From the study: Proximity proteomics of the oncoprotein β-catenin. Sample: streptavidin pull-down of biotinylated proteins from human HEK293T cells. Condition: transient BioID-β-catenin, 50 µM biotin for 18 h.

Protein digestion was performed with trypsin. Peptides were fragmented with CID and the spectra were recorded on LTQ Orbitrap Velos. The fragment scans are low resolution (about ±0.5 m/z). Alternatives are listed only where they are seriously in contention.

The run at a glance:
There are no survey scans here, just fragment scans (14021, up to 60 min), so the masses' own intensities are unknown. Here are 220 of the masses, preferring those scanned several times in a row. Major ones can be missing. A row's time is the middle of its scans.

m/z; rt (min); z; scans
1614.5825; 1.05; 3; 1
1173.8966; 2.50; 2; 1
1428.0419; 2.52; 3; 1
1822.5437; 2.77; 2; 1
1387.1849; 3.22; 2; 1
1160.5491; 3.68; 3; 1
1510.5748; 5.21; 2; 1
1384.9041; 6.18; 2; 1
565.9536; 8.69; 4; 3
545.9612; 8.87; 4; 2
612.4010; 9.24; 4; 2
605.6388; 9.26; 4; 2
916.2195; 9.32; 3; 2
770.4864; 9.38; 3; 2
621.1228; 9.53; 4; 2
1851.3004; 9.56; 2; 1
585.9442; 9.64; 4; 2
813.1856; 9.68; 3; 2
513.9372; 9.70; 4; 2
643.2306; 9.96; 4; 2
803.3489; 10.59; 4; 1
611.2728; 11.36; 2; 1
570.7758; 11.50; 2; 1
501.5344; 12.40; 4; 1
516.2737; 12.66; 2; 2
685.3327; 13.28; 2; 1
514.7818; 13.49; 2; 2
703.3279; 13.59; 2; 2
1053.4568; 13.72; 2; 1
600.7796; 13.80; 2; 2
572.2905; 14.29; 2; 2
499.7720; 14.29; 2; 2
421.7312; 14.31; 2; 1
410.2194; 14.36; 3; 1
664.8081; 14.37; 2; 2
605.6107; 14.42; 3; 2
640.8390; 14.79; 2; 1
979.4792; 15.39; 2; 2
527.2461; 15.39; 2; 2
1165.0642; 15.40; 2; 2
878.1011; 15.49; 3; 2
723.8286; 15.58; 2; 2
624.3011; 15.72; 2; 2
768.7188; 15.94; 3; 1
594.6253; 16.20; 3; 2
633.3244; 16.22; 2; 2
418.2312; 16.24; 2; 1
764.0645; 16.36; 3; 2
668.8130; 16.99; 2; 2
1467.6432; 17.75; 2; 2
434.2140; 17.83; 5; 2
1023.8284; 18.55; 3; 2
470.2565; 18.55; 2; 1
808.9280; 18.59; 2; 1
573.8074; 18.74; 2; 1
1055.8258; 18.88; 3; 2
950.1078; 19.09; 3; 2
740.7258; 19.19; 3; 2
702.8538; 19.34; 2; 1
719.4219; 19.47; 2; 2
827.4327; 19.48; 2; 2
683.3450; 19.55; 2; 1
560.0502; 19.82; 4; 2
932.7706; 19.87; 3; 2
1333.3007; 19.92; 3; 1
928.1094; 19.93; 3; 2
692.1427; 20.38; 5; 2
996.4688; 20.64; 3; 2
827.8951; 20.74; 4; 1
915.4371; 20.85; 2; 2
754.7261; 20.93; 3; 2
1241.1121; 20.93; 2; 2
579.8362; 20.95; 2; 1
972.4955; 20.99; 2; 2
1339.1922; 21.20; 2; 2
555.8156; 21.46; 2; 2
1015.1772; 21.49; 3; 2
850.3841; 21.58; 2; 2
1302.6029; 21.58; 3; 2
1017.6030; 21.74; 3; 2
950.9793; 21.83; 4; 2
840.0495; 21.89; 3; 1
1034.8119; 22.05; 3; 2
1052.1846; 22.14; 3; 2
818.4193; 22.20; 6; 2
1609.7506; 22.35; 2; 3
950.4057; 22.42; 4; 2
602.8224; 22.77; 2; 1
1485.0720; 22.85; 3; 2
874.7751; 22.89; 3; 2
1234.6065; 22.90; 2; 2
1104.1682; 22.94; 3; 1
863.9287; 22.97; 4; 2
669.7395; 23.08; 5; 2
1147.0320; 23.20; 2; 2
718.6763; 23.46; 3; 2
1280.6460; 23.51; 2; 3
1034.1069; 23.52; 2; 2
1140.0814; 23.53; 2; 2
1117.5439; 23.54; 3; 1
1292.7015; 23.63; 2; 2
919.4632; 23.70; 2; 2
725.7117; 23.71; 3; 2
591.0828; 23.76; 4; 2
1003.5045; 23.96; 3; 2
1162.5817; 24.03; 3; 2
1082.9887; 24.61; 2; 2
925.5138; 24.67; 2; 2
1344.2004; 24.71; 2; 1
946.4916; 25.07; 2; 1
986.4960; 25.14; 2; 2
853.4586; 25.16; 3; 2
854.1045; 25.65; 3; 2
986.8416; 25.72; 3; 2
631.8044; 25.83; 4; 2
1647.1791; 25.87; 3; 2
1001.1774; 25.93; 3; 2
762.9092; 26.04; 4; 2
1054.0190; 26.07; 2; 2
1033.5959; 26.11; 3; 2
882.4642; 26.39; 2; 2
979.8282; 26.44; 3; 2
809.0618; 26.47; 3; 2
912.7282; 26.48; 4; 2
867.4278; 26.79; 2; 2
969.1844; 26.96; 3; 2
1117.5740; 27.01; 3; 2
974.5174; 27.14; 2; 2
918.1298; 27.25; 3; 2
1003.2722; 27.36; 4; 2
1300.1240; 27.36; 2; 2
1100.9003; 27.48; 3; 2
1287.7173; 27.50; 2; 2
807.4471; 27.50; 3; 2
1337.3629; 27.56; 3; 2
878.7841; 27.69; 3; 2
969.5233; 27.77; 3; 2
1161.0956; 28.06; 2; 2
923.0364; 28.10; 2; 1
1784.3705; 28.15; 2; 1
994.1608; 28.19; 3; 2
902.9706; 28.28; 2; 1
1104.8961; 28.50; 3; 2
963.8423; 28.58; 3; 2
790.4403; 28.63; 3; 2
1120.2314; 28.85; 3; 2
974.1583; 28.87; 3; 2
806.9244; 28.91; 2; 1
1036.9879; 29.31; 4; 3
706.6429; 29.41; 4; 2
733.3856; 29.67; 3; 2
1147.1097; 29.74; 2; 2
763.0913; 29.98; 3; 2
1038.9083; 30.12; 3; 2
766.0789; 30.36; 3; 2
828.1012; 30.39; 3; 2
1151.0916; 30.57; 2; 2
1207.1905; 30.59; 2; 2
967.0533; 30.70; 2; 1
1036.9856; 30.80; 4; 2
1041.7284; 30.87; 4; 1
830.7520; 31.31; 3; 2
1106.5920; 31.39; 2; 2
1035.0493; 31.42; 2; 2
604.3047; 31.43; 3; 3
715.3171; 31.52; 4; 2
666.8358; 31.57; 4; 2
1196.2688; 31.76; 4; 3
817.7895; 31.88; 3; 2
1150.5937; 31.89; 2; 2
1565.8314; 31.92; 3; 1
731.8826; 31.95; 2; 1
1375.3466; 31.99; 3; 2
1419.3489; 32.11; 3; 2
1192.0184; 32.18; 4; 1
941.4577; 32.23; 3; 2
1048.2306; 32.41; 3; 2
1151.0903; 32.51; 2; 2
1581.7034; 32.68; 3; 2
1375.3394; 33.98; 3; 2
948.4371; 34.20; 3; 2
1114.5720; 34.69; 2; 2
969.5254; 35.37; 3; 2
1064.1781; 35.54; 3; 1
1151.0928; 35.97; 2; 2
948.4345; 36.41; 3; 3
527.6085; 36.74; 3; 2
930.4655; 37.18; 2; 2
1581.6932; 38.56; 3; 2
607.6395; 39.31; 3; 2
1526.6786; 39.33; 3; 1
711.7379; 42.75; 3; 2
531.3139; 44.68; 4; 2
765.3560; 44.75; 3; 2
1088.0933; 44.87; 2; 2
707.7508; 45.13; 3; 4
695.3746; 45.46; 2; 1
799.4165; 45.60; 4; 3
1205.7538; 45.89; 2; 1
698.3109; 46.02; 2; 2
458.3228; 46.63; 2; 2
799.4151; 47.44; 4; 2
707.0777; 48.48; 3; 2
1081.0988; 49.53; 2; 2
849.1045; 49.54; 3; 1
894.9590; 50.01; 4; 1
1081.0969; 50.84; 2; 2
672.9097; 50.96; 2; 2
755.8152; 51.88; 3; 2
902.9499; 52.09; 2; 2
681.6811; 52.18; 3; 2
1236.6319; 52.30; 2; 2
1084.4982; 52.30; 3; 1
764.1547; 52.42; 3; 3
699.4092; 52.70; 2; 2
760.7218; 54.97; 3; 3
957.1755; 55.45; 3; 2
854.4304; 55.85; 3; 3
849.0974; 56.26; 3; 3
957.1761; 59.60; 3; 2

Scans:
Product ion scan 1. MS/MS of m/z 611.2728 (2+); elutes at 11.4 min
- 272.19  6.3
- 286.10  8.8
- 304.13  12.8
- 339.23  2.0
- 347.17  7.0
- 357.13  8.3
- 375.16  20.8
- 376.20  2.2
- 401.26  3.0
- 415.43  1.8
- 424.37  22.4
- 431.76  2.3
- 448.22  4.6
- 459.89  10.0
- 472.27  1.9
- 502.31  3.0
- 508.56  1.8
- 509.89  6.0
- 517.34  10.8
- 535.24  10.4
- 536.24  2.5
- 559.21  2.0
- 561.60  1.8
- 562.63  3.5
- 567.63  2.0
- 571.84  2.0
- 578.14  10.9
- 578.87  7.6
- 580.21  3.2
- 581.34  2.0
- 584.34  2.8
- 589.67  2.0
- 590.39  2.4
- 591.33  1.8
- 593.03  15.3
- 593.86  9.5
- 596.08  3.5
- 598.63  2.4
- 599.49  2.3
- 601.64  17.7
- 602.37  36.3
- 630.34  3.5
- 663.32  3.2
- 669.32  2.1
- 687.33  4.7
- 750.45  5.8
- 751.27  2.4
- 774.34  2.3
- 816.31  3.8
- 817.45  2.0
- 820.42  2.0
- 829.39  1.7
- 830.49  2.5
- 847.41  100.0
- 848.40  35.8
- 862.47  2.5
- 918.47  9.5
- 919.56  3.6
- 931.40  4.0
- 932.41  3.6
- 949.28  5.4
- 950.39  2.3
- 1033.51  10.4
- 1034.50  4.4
What each peak is: y8 847.41; precursor-H2O 2+ 602.37; y8 isotope 848.40; y8 2+ 424.37; b4 375.16; b3 304.13; y10 2+ or y5-H2O 517.34; y5 535.24; y10 1033.51; y9 2+ 459.89; y9 918.47; b3-H2O 286.10; b4-H2O 357.13; y2-H2O 272.19; y7 750.45; b7 687.33; y4 448.22; y10 isotope 1034.50; y9 isotope 919.56; b10 932.41; y6 663.32; y5 isotope 536.24; y7 isotope 751.27; b8 774.34; b4 isotope 376.20; b7-H2O 669.32; b6 559.21; b5 472.27; y8-H2O 829.39
Candidate: STDAPSQSTGDR [99%]
Protein: Trinucleotide repeat-containing gene 6B protein (TNRC6B, Q9UPQ9)

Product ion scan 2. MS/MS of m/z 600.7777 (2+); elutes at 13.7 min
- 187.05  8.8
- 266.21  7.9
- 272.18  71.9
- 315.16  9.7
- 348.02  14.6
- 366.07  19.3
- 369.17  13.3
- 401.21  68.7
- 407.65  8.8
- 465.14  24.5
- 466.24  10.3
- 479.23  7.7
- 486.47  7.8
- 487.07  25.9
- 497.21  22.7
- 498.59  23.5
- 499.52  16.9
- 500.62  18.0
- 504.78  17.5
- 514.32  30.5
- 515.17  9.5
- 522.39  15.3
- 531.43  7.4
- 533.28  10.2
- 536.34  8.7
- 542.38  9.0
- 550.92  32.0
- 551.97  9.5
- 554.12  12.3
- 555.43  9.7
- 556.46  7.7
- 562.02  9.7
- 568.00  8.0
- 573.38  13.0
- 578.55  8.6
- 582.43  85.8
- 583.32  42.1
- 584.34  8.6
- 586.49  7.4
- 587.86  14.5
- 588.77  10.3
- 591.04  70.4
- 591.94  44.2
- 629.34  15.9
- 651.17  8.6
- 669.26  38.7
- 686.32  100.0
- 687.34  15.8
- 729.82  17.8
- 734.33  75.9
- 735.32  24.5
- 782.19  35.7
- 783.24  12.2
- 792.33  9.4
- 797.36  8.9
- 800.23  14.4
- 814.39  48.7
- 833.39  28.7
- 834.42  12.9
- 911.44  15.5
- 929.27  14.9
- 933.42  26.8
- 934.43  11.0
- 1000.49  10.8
What each peak is: y6 686.32; y2 272.18; y3 401.21; y7 814.39; b7-H2O 669.26; y4 514.32; b5-H2O 497.21; y5 629.34; b9-H2O 911.44; b9 929.27; b8 800.23; b4-H2O 369.17; b6-H2O 554.12; y9 1000.49; y5 2+ 315.16; y7-NH3 797.36; y10 2+ 536.34
Candidate: EAGEQGDIEPR [99%]
Protein: Ras GTPase-activating protein-binding protein 1 (G3BP1, Q13283)

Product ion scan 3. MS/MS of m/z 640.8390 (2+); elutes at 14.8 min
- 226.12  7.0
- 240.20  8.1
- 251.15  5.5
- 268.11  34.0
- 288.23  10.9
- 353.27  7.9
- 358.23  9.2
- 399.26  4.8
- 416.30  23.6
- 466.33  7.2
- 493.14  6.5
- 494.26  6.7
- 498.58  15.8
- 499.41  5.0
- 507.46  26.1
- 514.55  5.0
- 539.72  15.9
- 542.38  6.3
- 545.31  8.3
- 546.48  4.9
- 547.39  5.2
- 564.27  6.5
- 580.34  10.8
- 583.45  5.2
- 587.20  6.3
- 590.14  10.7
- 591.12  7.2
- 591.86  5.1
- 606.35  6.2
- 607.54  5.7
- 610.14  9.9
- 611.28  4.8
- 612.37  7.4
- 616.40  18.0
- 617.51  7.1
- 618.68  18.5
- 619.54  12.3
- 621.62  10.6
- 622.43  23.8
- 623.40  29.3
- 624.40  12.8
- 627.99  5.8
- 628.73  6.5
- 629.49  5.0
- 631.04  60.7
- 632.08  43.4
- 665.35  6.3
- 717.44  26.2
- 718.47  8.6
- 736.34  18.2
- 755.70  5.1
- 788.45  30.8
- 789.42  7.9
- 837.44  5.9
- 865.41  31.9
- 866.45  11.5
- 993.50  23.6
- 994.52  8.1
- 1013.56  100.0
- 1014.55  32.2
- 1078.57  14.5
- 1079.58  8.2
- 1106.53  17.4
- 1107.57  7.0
What each peak is: y9 1013.56; b2 268.11; y9 isotope 1014.55; b8 865.41; y7 788.45; y6 717.44; y9 2+ 507.46; b9 993.50; y3 416.30; b7 736.34; y5 616.40; b10 1106.53; a10 1078.57; b8 isotope 866.45; y2 288.23; y6 isotope 718.47; y4 545.31; a2 240.20; b9 isotope 994.52; y7 isotope 789.42; y5 isotope 617.51; b10 isotope 1107.57; b4 493.14; b5 564.27; b6 665.35; a8 837.44; b2-NH3 251.15; b5-NH3 547.39; y3-NH3 399.26
Candidate: (pyro)-QRPQATAEQIR [99%]
Protein: Ubiquitin-associated protein 2-like (UBAP2L, Q14157)

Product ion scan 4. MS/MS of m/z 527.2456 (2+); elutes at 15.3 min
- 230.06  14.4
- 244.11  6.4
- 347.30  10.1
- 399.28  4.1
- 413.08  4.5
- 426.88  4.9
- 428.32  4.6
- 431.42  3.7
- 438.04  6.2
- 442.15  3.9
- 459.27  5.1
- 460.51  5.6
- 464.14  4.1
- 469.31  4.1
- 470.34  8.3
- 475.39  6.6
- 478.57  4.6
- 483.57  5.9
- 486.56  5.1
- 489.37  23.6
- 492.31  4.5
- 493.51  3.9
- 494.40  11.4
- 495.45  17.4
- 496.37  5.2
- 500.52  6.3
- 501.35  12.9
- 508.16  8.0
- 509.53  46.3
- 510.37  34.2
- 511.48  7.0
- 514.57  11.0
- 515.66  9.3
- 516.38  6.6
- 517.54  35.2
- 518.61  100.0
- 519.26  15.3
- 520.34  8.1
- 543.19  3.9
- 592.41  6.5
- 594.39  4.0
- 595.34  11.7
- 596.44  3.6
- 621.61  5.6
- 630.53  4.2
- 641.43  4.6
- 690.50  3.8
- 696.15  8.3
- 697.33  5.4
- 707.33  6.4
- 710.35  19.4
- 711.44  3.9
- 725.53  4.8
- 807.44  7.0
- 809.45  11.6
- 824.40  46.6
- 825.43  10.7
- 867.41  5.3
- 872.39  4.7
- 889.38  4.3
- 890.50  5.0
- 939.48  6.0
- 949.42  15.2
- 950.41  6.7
What each peak is: precursor-H2O 2+ 518.61; y7 824.40; y6 710.35; b2 230.06; y5 595.34; y4 494.40; y7 isotope 825.43; y3 347.30; y8 2+ 470.34; y7-NH3 807.44; b6 707.33; y8 939.48; b4 459.27; b8-H2O 889.38; b5-NH3 543.19; b4-NH3 442.15; y6 isotope 711.44; y5 isotope 596.44
Candidate: NDNDTFTVK [99%]
Protein: Filamin-A (FLNA, P21333) (or a close relative)

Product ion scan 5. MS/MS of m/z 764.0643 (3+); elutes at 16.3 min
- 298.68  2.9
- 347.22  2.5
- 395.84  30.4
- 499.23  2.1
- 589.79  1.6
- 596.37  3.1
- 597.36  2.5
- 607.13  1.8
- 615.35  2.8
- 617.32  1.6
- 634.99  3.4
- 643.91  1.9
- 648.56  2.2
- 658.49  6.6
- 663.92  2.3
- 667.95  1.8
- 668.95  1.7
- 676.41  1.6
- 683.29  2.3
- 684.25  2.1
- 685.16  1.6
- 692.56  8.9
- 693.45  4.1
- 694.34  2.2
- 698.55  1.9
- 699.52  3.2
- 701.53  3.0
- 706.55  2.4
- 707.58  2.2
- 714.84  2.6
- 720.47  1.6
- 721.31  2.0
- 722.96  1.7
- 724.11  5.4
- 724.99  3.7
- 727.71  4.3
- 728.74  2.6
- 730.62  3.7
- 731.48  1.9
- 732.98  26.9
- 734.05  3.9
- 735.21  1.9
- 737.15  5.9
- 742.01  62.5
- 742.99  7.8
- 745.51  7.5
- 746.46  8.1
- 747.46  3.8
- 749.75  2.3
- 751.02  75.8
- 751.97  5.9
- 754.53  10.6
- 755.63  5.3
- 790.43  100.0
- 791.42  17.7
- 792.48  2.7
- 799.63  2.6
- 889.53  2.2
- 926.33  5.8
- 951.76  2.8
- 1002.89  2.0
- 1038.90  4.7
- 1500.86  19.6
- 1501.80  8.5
What each peak is: y8 790.43; b15 2+ 751.02; b15-H2O 2+ 742.01; y8 2+ 395.84; b15 1500.86; y8 isotope 791.42; b14-H2O 2+ 692.56; b15 isotope 1501.80; y21 2+ 1038.90; y6 596.37; b14 2+ 701.53; y6 2+ 298.68; y19 2+ 951.76; b16 2+ 799.63; y7 2+ 347.22; y9 889.53; y5 499.23
Candidate: TLSSPSNRPSGETSVPPPPAVGR [90%]
Protein: Ataxin-2-like protein (ATXN2L, Q8WWM7)

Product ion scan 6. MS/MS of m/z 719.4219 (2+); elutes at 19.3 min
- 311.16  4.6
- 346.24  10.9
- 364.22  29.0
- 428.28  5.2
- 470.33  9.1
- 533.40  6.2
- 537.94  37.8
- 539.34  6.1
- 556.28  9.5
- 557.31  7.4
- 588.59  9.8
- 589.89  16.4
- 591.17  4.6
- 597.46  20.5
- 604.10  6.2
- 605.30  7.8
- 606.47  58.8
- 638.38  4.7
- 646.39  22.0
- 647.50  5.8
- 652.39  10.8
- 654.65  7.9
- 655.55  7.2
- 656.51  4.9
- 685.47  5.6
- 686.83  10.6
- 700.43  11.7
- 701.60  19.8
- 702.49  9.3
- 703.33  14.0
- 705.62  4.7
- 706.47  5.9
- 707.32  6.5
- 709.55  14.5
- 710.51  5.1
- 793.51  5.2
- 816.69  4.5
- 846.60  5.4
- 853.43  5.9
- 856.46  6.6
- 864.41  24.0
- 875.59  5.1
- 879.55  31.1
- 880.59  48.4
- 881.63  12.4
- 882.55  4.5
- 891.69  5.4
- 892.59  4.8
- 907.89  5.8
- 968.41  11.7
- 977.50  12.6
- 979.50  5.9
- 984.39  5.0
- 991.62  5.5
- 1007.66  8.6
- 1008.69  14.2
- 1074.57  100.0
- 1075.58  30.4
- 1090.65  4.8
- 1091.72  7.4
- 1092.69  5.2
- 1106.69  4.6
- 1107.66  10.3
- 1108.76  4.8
What each peak is: y9 1074.57; y10 2+ 606.47; y7 880.59; y9 2+ 537.94; y9 isotope 1075.58; b3 364.22; b11 2+ 646.39; y10-H2O 2+ 597.46; b10 2+ 589.89; y8 977.50; y7 isotope 881.63; b8 968.41; b3-H2O 346.24; y4 470.33; y6 793.51; y5-H2O 638.38
Candidate: LLHPPSHWPLIK [99%]
Protein: Catenin beta-1 (CTNNB1, P35222)

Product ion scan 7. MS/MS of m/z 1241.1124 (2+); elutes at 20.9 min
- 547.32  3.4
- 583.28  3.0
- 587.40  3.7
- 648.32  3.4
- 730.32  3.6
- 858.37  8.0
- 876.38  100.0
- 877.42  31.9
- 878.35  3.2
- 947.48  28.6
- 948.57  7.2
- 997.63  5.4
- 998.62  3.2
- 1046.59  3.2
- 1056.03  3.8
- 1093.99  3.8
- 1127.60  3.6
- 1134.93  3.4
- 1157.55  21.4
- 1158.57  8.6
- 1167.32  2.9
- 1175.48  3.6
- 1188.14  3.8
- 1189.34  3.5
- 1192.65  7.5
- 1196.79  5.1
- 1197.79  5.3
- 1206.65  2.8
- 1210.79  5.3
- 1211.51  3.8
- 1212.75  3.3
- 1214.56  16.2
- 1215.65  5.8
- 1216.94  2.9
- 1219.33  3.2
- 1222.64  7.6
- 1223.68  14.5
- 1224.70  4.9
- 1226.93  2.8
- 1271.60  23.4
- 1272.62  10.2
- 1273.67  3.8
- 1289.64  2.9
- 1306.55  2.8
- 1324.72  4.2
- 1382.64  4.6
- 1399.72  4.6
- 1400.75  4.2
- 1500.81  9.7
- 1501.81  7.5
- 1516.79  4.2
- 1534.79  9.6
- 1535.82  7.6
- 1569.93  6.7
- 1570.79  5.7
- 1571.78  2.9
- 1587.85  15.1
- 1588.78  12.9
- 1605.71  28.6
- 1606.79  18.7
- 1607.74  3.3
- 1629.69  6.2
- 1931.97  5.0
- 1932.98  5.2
What each peak is: y8 876.38; y8 isotope 877.42; y9 947.48; b16 1605.71; y13 1271.60; y11 1157.55; b16 isotope 1606.79; y12 1214.56; y13 isotope 1272.62; y15 1500.81; b15 1534.79; y11 isotope 1158.57; y8-H2O 858.37; b15 isotope 1535.82; y15 isotope 1501.81; y9 isotope 948.57; y16 1629.69; y12 isotope 1215.65; y19 isotope 1932.98; y19 1931.97; y14-NH3 1382.64; y14 1399.72; b15-H2O 1516.79; y14 isotope 1400.75; y5 547.32; y6 648.32; b13-H2O 1306.55
Candidate: YLSSVSSQETQGGPLAPMTGTIEK [90%]
Protein: Methylcrotonoyl-CoA carboxylase subunit alpha, mitochondrial (MCCC1, Q96RQ3)

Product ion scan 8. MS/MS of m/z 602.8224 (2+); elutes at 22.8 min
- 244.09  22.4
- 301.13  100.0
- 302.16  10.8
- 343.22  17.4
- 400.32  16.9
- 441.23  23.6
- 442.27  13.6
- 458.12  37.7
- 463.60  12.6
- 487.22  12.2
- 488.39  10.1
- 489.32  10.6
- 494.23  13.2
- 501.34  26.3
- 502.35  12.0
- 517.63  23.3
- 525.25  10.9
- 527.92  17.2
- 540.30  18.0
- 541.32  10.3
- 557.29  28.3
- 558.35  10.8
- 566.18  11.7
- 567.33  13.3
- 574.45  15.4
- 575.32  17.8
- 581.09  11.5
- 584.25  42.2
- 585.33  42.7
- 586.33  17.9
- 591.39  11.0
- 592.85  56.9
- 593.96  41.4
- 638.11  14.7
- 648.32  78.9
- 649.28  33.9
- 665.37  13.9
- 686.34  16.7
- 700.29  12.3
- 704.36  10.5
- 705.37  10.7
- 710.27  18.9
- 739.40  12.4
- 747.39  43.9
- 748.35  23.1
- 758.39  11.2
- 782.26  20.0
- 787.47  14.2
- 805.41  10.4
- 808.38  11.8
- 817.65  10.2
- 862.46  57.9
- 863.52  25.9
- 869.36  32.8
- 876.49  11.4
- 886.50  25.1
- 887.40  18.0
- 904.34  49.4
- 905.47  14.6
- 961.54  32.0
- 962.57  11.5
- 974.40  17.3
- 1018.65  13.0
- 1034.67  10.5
What each peak is: y3 301.13; y6 648.32; y8 862.46; b8 904.34; y7 747.39; b4 458.12; y6 isotope 649.28; y9 961.54; b5 557.29; y5 501.34; y8 isotope 863.52; b8-H2O 886.50; y7 isotope 748.35; b2 244.09; b8-H2O isotope 887.40; b3 343.22; y4 400.32; b6-H2O 686.34; b8 isotope 905.47; y10 1018.65; y5 isotope 502.35; y9 isotope 962.57; b5 isotope 558.35; b6 704.36; b7 805.41
Candidate: WGVDVFTVPGK [99%]
Protein: Bifunctional ligase/repressor BirA (birA, P06709, Escherichia coli), a common contaminant

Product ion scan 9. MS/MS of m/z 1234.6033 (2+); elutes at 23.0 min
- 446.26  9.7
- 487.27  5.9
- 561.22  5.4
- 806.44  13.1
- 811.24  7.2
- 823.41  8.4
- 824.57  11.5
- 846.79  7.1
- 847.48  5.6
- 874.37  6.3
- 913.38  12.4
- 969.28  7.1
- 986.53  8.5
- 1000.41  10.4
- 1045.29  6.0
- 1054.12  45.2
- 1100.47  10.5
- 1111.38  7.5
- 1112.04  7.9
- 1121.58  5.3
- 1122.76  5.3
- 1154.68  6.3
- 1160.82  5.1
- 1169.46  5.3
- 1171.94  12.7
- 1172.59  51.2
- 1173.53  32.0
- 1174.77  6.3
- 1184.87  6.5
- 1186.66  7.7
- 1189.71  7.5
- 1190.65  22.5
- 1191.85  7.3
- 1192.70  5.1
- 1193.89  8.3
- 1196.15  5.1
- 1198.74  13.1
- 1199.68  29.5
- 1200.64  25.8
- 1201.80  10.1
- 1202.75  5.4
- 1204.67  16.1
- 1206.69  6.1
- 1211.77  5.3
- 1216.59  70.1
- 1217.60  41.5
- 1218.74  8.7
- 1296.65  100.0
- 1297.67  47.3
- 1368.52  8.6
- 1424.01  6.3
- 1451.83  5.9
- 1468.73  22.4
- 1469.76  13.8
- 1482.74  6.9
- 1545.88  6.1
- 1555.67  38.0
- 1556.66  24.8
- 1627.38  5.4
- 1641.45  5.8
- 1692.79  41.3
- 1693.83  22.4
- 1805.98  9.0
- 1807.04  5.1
What each peak is: y11 1296.65; b11 1172.59; y11 isotope 1297.67; y19 2+ 1054.12; y15 1692.79; y14 1555.67; b11 isotope 1173.53; y10 1199.68; y10 isotope 1200.64; y14 isotope 1556.66; y13 1468.73; y15 isotope 1693.83; y13 isotope 1469.76; y7-NH3 806.44; b8 913.38; y9 1100.47; b9 1000.41; y4 446.26; y16 1805.98; b13 1368.52; y8 986.53; y7 823.41; b14 1482.74; b11-H2O 1154.68; y5 561.22; y16 isotope 1807.04
Candidate: FVDGLMIHSGDPVNYYVDTAVR [99%]
Protein: Small ribosomal subunit protein uS3 (RPS3, P23396)

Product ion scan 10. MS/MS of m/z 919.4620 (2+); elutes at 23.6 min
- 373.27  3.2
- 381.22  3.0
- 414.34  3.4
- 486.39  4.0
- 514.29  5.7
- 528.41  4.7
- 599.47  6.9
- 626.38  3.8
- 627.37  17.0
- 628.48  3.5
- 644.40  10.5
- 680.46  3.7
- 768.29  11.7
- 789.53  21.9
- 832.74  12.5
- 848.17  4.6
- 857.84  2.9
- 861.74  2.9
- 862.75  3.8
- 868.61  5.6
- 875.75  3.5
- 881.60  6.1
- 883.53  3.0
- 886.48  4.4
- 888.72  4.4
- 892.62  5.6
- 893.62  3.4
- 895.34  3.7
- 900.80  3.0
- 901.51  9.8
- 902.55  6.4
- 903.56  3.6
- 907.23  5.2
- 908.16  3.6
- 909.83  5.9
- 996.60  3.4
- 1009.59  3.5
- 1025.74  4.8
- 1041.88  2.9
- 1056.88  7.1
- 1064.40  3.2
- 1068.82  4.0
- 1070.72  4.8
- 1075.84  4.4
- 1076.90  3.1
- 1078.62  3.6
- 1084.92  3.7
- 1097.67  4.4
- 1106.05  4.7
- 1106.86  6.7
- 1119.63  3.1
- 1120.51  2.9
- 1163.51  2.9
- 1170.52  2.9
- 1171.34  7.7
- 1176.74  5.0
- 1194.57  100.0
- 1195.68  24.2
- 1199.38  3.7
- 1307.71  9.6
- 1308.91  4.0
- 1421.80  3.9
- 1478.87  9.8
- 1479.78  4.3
What each peak is: y10 1194.57; y10 isotope 1195.68; y14 2+ 789.53; b6-NH3 627.37; y6 768.29; b6 644.40; y13 1478.87; y11 1307.71; y7 881.60; b5-NH3 514.29; b10 1070.72; y9 1097.67; y13 isotope 1479.78; y12 1421.80; b6-H2O 626.38; b6-NH3 isotope 628.48; y8 996.60
Candidate: LFVGNLPTDITEEDFK [99%]
Protein: Paraspeckle component 1 (PSPC1, Q8WXF1)

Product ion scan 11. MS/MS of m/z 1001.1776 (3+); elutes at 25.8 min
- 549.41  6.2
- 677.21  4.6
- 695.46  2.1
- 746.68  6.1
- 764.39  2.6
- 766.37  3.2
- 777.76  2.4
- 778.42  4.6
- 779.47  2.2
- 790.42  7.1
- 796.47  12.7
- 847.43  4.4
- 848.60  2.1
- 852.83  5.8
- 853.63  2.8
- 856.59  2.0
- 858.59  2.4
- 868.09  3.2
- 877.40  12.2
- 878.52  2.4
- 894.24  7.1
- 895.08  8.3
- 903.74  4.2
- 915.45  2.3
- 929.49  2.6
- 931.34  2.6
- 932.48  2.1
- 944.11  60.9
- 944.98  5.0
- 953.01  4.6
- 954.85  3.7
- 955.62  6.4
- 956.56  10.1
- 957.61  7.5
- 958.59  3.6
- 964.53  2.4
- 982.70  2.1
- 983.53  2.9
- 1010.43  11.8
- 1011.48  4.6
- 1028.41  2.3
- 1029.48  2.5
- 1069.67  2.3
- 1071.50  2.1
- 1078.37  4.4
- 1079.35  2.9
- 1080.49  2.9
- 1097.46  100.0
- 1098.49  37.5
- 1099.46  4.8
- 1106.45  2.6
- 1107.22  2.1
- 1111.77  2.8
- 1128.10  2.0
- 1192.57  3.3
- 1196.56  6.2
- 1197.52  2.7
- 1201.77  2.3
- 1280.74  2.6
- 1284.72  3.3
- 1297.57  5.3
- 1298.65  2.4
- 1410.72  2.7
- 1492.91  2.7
What each peak is: y9 1097.46; b18-H2O 2+ 944.11; y9 isotope 1098.49; b15 2+ 796.47; b9 1010.43; b7 790.42; y10 1196.56; y11 1297.57; b18 2+ 953.01; b6 677.21; b9 isotope 1011.48; b8 847.43; y6 766.37; y12 1410.72; y10 isotope 1197.52; y7 929.49; y11 isotope 1298.65; b8 isotope 848.60
Candidate: EIAEAYLGYPVTNAVITVPAYFNDSQR [90%]
Protein: Heat shock 70 kDa protein 1A (HSPA1A, P0DMV8)

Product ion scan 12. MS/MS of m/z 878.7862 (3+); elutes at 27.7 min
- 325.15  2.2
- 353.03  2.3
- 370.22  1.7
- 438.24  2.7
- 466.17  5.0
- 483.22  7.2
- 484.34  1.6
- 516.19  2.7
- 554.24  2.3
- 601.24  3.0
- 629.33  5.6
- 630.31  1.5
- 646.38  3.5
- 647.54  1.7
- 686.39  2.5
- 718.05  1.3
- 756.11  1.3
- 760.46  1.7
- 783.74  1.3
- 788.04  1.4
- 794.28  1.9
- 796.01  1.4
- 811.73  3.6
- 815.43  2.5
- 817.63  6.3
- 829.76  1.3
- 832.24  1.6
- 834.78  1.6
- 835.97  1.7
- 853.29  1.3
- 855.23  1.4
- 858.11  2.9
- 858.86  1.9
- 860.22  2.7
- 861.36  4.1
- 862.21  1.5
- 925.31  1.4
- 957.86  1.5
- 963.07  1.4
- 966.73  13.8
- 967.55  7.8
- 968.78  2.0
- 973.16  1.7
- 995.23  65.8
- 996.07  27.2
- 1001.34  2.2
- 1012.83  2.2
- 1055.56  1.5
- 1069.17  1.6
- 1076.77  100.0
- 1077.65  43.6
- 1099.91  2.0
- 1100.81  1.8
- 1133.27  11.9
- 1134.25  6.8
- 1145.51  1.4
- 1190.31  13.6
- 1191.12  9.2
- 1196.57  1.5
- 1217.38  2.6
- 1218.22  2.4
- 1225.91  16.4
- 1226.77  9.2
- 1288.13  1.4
What each peak is: y18 2+ 1076.77; y17 2+ 995.23; y21 2+ 1225.91; y16 2+ 966.73; y20 2+ 1190.31; y19 2+ 1133.27; b5 483.22; y21 3+ 817.63; b6-NH3 629.33; b5-NH3 466.17; y14 2+ 861.36; b6 646.38; b7-NH3 686.39; y4 554.24; b6 isotope 647.54; b5 isotope 484.34; b6-NH3 isotope 630.31
Candidate: AIANLYGPLMALNHMVQQDYFPK [99%]
Protein: Ran GTPase-activating protein 1 (RANGAP1, P46060)

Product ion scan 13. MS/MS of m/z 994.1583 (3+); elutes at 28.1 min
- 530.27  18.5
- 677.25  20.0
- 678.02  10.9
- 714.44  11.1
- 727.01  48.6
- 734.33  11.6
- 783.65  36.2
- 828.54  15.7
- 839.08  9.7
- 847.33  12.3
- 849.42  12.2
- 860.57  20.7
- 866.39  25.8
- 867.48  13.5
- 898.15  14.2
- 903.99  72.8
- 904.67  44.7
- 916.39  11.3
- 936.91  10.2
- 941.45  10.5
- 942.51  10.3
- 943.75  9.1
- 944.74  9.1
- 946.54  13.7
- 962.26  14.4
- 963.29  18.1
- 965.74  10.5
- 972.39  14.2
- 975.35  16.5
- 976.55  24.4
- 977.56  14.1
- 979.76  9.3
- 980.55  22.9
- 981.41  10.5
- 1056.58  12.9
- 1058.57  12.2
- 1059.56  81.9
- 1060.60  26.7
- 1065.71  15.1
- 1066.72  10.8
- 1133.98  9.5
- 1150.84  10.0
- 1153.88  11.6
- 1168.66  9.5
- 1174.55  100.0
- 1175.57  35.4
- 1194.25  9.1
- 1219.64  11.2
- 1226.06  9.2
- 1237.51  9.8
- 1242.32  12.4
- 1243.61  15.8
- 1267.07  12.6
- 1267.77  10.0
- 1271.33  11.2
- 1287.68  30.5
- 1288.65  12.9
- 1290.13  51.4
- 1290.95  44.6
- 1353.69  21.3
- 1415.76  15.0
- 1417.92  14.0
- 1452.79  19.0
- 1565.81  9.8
What each peak is: y10 1174.55; y9 1059.56; b16 2+ 903.99; b13 2+ 727.01; b14 2+ 783.65; y10 isotope 1175.57; y11 1287.68; y9 isotope 1060.60; b8 866.39; b9 980.55; b12 1353.69; b13 1452.79; b19-H2O 2+ 1065.71; y12 1415.76; b25 2+ 1417.92; b8 isotope 867.48; y11 isotope 1288.65; b8-NH3 849.42; y6 734.33; b9 isotope 981.41; b14 1565.81
Candidate: PGSSYFNLNPFEVLQIDPEVTDEEIK [90%]
Protein: DnaJ homolog subfamily C member 8 (DNAJC8, O75937)

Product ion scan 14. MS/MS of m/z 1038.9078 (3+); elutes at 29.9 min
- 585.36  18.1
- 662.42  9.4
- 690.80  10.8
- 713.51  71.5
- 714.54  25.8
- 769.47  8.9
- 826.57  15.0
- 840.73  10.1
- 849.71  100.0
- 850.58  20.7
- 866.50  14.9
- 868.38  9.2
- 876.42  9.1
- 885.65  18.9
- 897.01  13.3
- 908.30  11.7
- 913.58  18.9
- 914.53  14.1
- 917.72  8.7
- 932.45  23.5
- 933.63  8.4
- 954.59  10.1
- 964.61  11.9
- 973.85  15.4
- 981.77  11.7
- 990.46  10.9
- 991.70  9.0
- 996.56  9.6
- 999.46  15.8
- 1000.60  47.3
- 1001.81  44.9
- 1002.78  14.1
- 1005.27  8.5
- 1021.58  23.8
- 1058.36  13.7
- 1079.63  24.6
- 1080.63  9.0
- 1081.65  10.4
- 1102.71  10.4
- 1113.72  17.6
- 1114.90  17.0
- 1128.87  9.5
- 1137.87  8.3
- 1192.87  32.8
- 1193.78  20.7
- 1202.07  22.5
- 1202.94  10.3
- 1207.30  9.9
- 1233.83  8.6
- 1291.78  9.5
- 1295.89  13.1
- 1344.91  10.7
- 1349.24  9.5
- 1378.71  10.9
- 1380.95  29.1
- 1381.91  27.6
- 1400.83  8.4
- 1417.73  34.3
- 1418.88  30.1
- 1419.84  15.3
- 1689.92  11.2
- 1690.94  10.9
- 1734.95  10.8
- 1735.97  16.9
What each peak is: y16 2+ 849.71; y6 713.51; y9 1000.60; b13 1417.73; b23-H2O 2+ 1192.87; b13 isotope 1418.88; y13 or y25 2+ 1380.95; y6 isotope 714.54; y22 2+ or b23 2+ 1202.07; y8 913.58; y10 1113.72; y19 2+ 999.46; y7 826.57; y8 isotope 914.53; b20 2+ 1058.36; b16 1734.95; b9 954.59; y12 2+ 662.42; y21 2+ 1137.87
Candidate: LVAAPLFELYDNAPGYGPIISSLPQLLSR [90%]
Protein: Cleavage and polyadenylation specificity factor subunit 5 (NUDT21, O43809)

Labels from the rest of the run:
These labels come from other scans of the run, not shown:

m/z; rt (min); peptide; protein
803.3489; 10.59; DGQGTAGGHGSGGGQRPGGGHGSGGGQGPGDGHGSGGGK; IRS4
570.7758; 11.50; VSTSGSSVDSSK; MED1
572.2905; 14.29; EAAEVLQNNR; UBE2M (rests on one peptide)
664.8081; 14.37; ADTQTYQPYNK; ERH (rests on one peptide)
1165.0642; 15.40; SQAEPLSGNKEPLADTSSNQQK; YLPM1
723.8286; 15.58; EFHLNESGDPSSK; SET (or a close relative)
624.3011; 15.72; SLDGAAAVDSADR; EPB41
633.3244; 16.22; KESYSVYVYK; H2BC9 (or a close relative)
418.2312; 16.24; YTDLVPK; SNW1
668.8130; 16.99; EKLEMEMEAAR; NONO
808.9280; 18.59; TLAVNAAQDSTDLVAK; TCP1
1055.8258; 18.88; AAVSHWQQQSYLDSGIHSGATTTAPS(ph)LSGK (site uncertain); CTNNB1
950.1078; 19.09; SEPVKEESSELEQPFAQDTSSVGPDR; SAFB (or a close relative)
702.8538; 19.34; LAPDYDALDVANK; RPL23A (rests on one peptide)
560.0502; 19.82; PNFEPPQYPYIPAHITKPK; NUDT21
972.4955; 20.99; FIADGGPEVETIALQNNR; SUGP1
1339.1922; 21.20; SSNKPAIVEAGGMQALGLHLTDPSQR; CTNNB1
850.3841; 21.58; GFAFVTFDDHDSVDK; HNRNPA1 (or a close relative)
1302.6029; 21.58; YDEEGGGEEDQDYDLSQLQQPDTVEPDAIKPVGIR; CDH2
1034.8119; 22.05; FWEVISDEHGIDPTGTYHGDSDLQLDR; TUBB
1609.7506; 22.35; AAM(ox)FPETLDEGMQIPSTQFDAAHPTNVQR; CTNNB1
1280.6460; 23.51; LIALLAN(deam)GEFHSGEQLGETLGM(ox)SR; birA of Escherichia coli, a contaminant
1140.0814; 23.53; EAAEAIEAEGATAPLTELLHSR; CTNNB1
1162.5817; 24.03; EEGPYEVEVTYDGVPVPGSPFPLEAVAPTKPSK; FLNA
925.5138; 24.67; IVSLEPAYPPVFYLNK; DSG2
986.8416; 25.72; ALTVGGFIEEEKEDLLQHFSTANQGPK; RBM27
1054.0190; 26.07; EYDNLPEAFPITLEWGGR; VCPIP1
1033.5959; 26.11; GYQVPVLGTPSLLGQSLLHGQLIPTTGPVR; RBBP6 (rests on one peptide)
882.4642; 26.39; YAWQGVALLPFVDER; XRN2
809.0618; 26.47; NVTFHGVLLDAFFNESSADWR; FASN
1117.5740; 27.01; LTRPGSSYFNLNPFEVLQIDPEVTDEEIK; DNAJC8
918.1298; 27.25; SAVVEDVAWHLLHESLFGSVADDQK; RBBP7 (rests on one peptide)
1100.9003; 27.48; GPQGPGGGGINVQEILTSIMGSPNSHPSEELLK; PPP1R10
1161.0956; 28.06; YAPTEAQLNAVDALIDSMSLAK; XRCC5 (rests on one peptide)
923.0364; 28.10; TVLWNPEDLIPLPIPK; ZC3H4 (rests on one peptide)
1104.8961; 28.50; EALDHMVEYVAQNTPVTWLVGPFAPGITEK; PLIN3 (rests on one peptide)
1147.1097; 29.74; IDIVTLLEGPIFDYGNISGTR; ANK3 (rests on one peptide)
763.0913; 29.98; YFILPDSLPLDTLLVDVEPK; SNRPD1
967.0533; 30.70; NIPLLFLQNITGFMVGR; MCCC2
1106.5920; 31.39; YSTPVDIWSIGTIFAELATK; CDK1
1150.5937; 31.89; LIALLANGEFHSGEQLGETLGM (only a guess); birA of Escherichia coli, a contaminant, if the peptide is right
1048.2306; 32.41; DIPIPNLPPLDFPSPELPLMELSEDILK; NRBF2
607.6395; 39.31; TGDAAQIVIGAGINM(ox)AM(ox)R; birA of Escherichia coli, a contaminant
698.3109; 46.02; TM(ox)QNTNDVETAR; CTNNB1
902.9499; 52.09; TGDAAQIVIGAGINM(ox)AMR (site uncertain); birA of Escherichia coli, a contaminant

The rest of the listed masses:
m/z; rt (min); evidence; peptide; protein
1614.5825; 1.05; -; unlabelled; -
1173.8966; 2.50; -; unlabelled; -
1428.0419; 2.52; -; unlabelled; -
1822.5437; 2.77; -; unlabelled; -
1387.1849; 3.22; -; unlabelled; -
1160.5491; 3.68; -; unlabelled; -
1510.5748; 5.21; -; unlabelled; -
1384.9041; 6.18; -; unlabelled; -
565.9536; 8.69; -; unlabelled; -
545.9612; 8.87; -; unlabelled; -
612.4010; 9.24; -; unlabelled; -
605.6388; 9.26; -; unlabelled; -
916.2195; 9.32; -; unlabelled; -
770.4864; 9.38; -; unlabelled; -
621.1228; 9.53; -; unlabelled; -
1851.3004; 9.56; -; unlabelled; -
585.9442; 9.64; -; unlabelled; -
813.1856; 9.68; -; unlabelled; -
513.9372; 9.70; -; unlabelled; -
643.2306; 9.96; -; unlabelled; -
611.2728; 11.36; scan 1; STDAPSQSTGDR; TNRC6B
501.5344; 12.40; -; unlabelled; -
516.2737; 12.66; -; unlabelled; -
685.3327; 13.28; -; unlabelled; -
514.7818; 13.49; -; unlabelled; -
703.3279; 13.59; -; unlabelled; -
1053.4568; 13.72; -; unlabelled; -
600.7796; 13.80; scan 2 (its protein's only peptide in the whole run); EAGEQGDIEPR; G3BP1 (rests on one peptide)
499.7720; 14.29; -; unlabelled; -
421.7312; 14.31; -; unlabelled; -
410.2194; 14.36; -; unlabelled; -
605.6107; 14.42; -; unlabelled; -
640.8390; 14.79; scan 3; (pyro)-QRPQATAEQIR; UBAP2L
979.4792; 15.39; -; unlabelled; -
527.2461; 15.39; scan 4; NDNDTFTVK; FLNA (or a close relative)
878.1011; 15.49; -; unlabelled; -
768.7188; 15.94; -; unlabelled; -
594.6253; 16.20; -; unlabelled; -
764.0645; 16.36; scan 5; TLSSPSNRPSGETSVPPPPAVGR; ATXN2L
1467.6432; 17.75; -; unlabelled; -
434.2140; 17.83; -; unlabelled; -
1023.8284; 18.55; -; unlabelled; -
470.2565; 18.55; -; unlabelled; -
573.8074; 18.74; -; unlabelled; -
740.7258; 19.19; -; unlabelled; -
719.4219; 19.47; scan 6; LLHPPSHWPLIK; CTNNB1
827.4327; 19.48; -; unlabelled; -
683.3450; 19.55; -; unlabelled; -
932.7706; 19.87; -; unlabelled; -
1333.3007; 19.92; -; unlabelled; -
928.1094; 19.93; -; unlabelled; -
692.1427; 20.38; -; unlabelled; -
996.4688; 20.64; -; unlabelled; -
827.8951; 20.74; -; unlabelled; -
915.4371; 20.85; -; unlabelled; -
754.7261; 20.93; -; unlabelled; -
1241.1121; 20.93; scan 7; YLSSVSSQETQGGPLAPMTGTIEK; MCCC1
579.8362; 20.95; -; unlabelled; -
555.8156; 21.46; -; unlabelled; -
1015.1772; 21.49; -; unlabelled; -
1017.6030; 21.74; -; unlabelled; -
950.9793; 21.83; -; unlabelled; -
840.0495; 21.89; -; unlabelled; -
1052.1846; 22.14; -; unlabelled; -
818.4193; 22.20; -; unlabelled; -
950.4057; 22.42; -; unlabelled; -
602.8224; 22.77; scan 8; WGVDVFTVPGK; birA of Escherichia coli, a contaminant
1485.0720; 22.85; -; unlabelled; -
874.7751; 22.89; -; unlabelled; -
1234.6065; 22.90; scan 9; FVDGLMIHSGDPVNYYVDTAVR; RPS3
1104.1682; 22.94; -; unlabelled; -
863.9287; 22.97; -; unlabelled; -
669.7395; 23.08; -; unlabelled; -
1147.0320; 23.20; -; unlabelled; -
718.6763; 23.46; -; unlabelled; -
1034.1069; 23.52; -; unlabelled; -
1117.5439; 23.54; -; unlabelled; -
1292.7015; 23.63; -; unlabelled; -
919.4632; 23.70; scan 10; LFVGNLPTDITEEDFK; PSPC1
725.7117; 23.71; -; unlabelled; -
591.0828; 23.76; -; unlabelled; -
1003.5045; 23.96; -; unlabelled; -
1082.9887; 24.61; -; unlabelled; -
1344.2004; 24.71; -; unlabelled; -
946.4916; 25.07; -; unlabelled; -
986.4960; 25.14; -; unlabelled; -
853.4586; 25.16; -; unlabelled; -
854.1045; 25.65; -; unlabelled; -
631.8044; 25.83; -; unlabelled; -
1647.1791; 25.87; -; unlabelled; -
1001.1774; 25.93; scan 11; EIAEAYLGYPVTNAVITVPAYFNDSQR; HSPA1A
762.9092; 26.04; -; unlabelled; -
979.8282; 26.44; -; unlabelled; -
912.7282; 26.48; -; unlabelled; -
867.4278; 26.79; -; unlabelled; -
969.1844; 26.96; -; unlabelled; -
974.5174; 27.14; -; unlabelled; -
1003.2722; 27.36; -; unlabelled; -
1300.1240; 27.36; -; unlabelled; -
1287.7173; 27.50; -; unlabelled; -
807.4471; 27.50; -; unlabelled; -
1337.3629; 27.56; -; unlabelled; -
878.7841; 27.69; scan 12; AIANLYGPLMALNHMVQQDYFPK; RANGAP1
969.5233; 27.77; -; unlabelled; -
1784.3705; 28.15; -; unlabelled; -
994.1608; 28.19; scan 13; PGSSYFNLNPFEVLQIDPEVTDEEIK; DNAJC8
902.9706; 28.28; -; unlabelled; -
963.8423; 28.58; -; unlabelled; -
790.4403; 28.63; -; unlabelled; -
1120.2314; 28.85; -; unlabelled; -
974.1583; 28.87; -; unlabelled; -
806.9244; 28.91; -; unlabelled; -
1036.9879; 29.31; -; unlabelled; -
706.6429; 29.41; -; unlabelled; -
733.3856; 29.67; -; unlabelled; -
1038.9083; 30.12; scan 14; LVAAPLFELYDNAPGYGPIISSLPQLLSR; NUDT21
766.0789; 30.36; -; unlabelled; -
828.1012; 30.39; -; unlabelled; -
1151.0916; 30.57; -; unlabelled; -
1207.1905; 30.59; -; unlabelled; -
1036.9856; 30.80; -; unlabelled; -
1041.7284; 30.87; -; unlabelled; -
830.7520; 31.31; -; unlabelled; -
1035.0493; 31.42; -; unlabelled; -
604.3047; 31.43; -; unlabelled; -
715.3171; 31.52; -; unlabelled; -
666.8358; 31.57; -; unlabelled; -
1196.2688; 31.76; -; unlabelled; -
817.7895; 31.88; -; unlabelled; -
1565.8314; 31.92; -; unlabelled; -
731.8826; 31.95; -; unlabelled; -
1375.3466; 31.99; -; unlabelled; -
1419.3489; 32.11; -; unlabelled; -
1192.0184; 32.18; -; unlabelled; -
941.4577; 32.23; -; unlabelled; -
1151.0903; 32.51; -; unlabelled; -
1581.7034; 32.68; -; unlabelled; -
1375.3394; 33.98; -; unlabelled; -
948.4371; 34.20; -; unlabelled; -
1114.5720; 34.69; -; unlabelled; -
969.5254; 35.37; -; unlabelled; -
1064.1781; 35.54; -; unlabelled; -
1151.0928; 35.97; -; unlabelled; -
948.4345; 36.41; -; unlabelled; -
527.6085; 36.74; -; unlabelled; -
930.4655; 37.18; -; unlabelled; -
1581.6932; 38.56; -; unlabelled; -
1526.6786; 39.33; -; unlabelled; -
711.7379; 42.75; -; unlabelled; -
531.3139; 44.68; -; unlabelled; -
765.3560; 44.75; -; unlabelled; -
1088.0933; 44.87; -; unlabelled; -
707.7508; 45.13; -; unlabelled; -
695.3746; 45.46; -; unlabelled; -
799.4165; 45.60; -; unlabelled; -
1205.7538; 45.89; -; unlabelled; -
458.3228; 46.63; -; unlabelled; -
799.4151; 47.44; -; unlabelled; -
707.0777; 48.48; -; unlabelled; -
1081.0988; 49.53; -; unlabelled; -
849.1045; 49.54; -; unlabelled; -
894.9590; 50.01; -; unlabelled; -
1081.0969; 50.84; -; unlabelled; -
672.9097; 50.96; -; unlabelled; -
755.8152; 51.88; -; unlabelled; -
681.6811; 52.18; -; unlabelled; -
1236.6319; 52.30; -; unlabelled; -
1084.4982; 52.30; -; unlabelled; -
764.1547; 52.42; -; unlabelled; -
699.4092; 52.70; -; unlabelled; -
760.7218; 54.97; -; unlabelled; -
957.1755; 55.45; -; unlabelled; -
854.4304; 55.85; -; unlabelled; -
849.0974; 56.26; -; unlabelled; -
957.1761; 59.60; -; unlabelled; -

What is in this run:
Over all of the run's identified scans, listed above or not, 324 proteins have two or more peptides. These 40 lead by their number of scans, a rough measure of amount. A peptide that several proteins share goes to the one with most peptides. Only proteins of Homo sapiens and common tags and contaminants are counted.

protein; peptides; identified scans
Catenin beta-1 (CTNNB1, P35222); 90; 1012
Bifunctional ligase/repressor BirA (birA, P06709, Escherichia coli), a common contaminant; 41; 937
Fatty acid synthase (FASN, P49327); 86; 135
Streptavidin (P22629, Streptomyces avidinii), a common contaminant; 8; 109
Filamin-A (FLNA, P21333); 52; 62
Pyruvate carboxylase, mitochondrial (PC, P11498); 36; 44
Splicing factor, proline- and glutamine-rich (SFPQ, P23246); 23; 34
T-complex protein 1 subunit theta (CCT8, P50990); 28; 33
Heat shock 70 kDa protein 1A (HSPA1A, P0DMV8); 23; 33
Non-POU domain-containing octamer-binding protein (NONO, Q15233); 22; 33
Host cell factor 1 (HCFC1, P51610); 22; 24
Double-strand break repair protein MRE11 (MRE11, P49959); 17; 19
Heterogeneous nuclear ribonucleoprotein M (HNRNPM, P52272); 16; 19
Heterogeneous nuclear ribonucleoprotein K (HNRNPK, P61978); 14; 19
ATP-binding cassette sub-family F member 2 (ABCF2, Q9UG63); 13; 19
Propionyl-CoA carboxylase alpha chain, mitochondrial (PCCA, P05165); 17; 18
Afadin (AFDN, P55196); 17; 17
Heat shock cognate 71 kDa protein (HSPA8, P11142); 15; 17
Eukaryotic translation initiation factor 4B (EIF4B, P23588); 14; 16
Splicing factor 3B subunit 1 (SF3B1, O75533); 13; 16
Cleavage and polyadenylation specificity factor subunit 5 (NUDT21, O43809); 9; 16
Src substrate cortactin (CTTN, Q14247); 15; 15
ATP-dependent RNA helicase A (DHX9, Q08211); 14; 15
Chromodomain-helicase-DNA-binding protein 4 (CHD4, Q14839); 14; 15
Splicing factor 1 (SF1, Q15637); 9; 15
Propionyl-CoA carboxylase beta chain, mitochondrial (PCCB, P05166); 13; 14
YLP motif-containing protein 1 (YLPM1, P49750); 12; 14
Coatomer subunit gamma-2 (COPG2, Q9UBF2); 12; 14
Heterogeneous nuclear ribonucleoproteins A2/B1 (HNRNPA2B1, P22626); 11; 14
Probable ATP-dependent RNA helicase DDX46 (DDX46, Q7L014); 13; 13
Cytoskeleton-associated protein 5 (CKAP5, Q14008); 12; 13
Splicing factor 3B subunit 2 (SF3B2, Q13435); 12; 13
Talin-1 (TLN1, Q9Y490); 11; 13
Eukaryotic translation initiation factor 4 gamma 1 (EIF4G1, Q04637); 11; 13
SERPINE1 mRNA-binding protein 1 (SERBP1, Q8NC51); 10; 13
Heterogeneous nuclear ribonucleoprotein A1 (HNRNPA1, P09651) (or a close relative); 9; 13
Acetyl-CoA carboxylase 1 (ACACA, Q13085); 12; 12
ADP/ATP translocase 2 (SLC25A5, P05141); 11; 12
Splicing factor 3B subunit 3 (SF3B3, Q15393); 11; 12
Endoplasmic reticulum chaperone BiP (HSPA5, P11021); 11; 12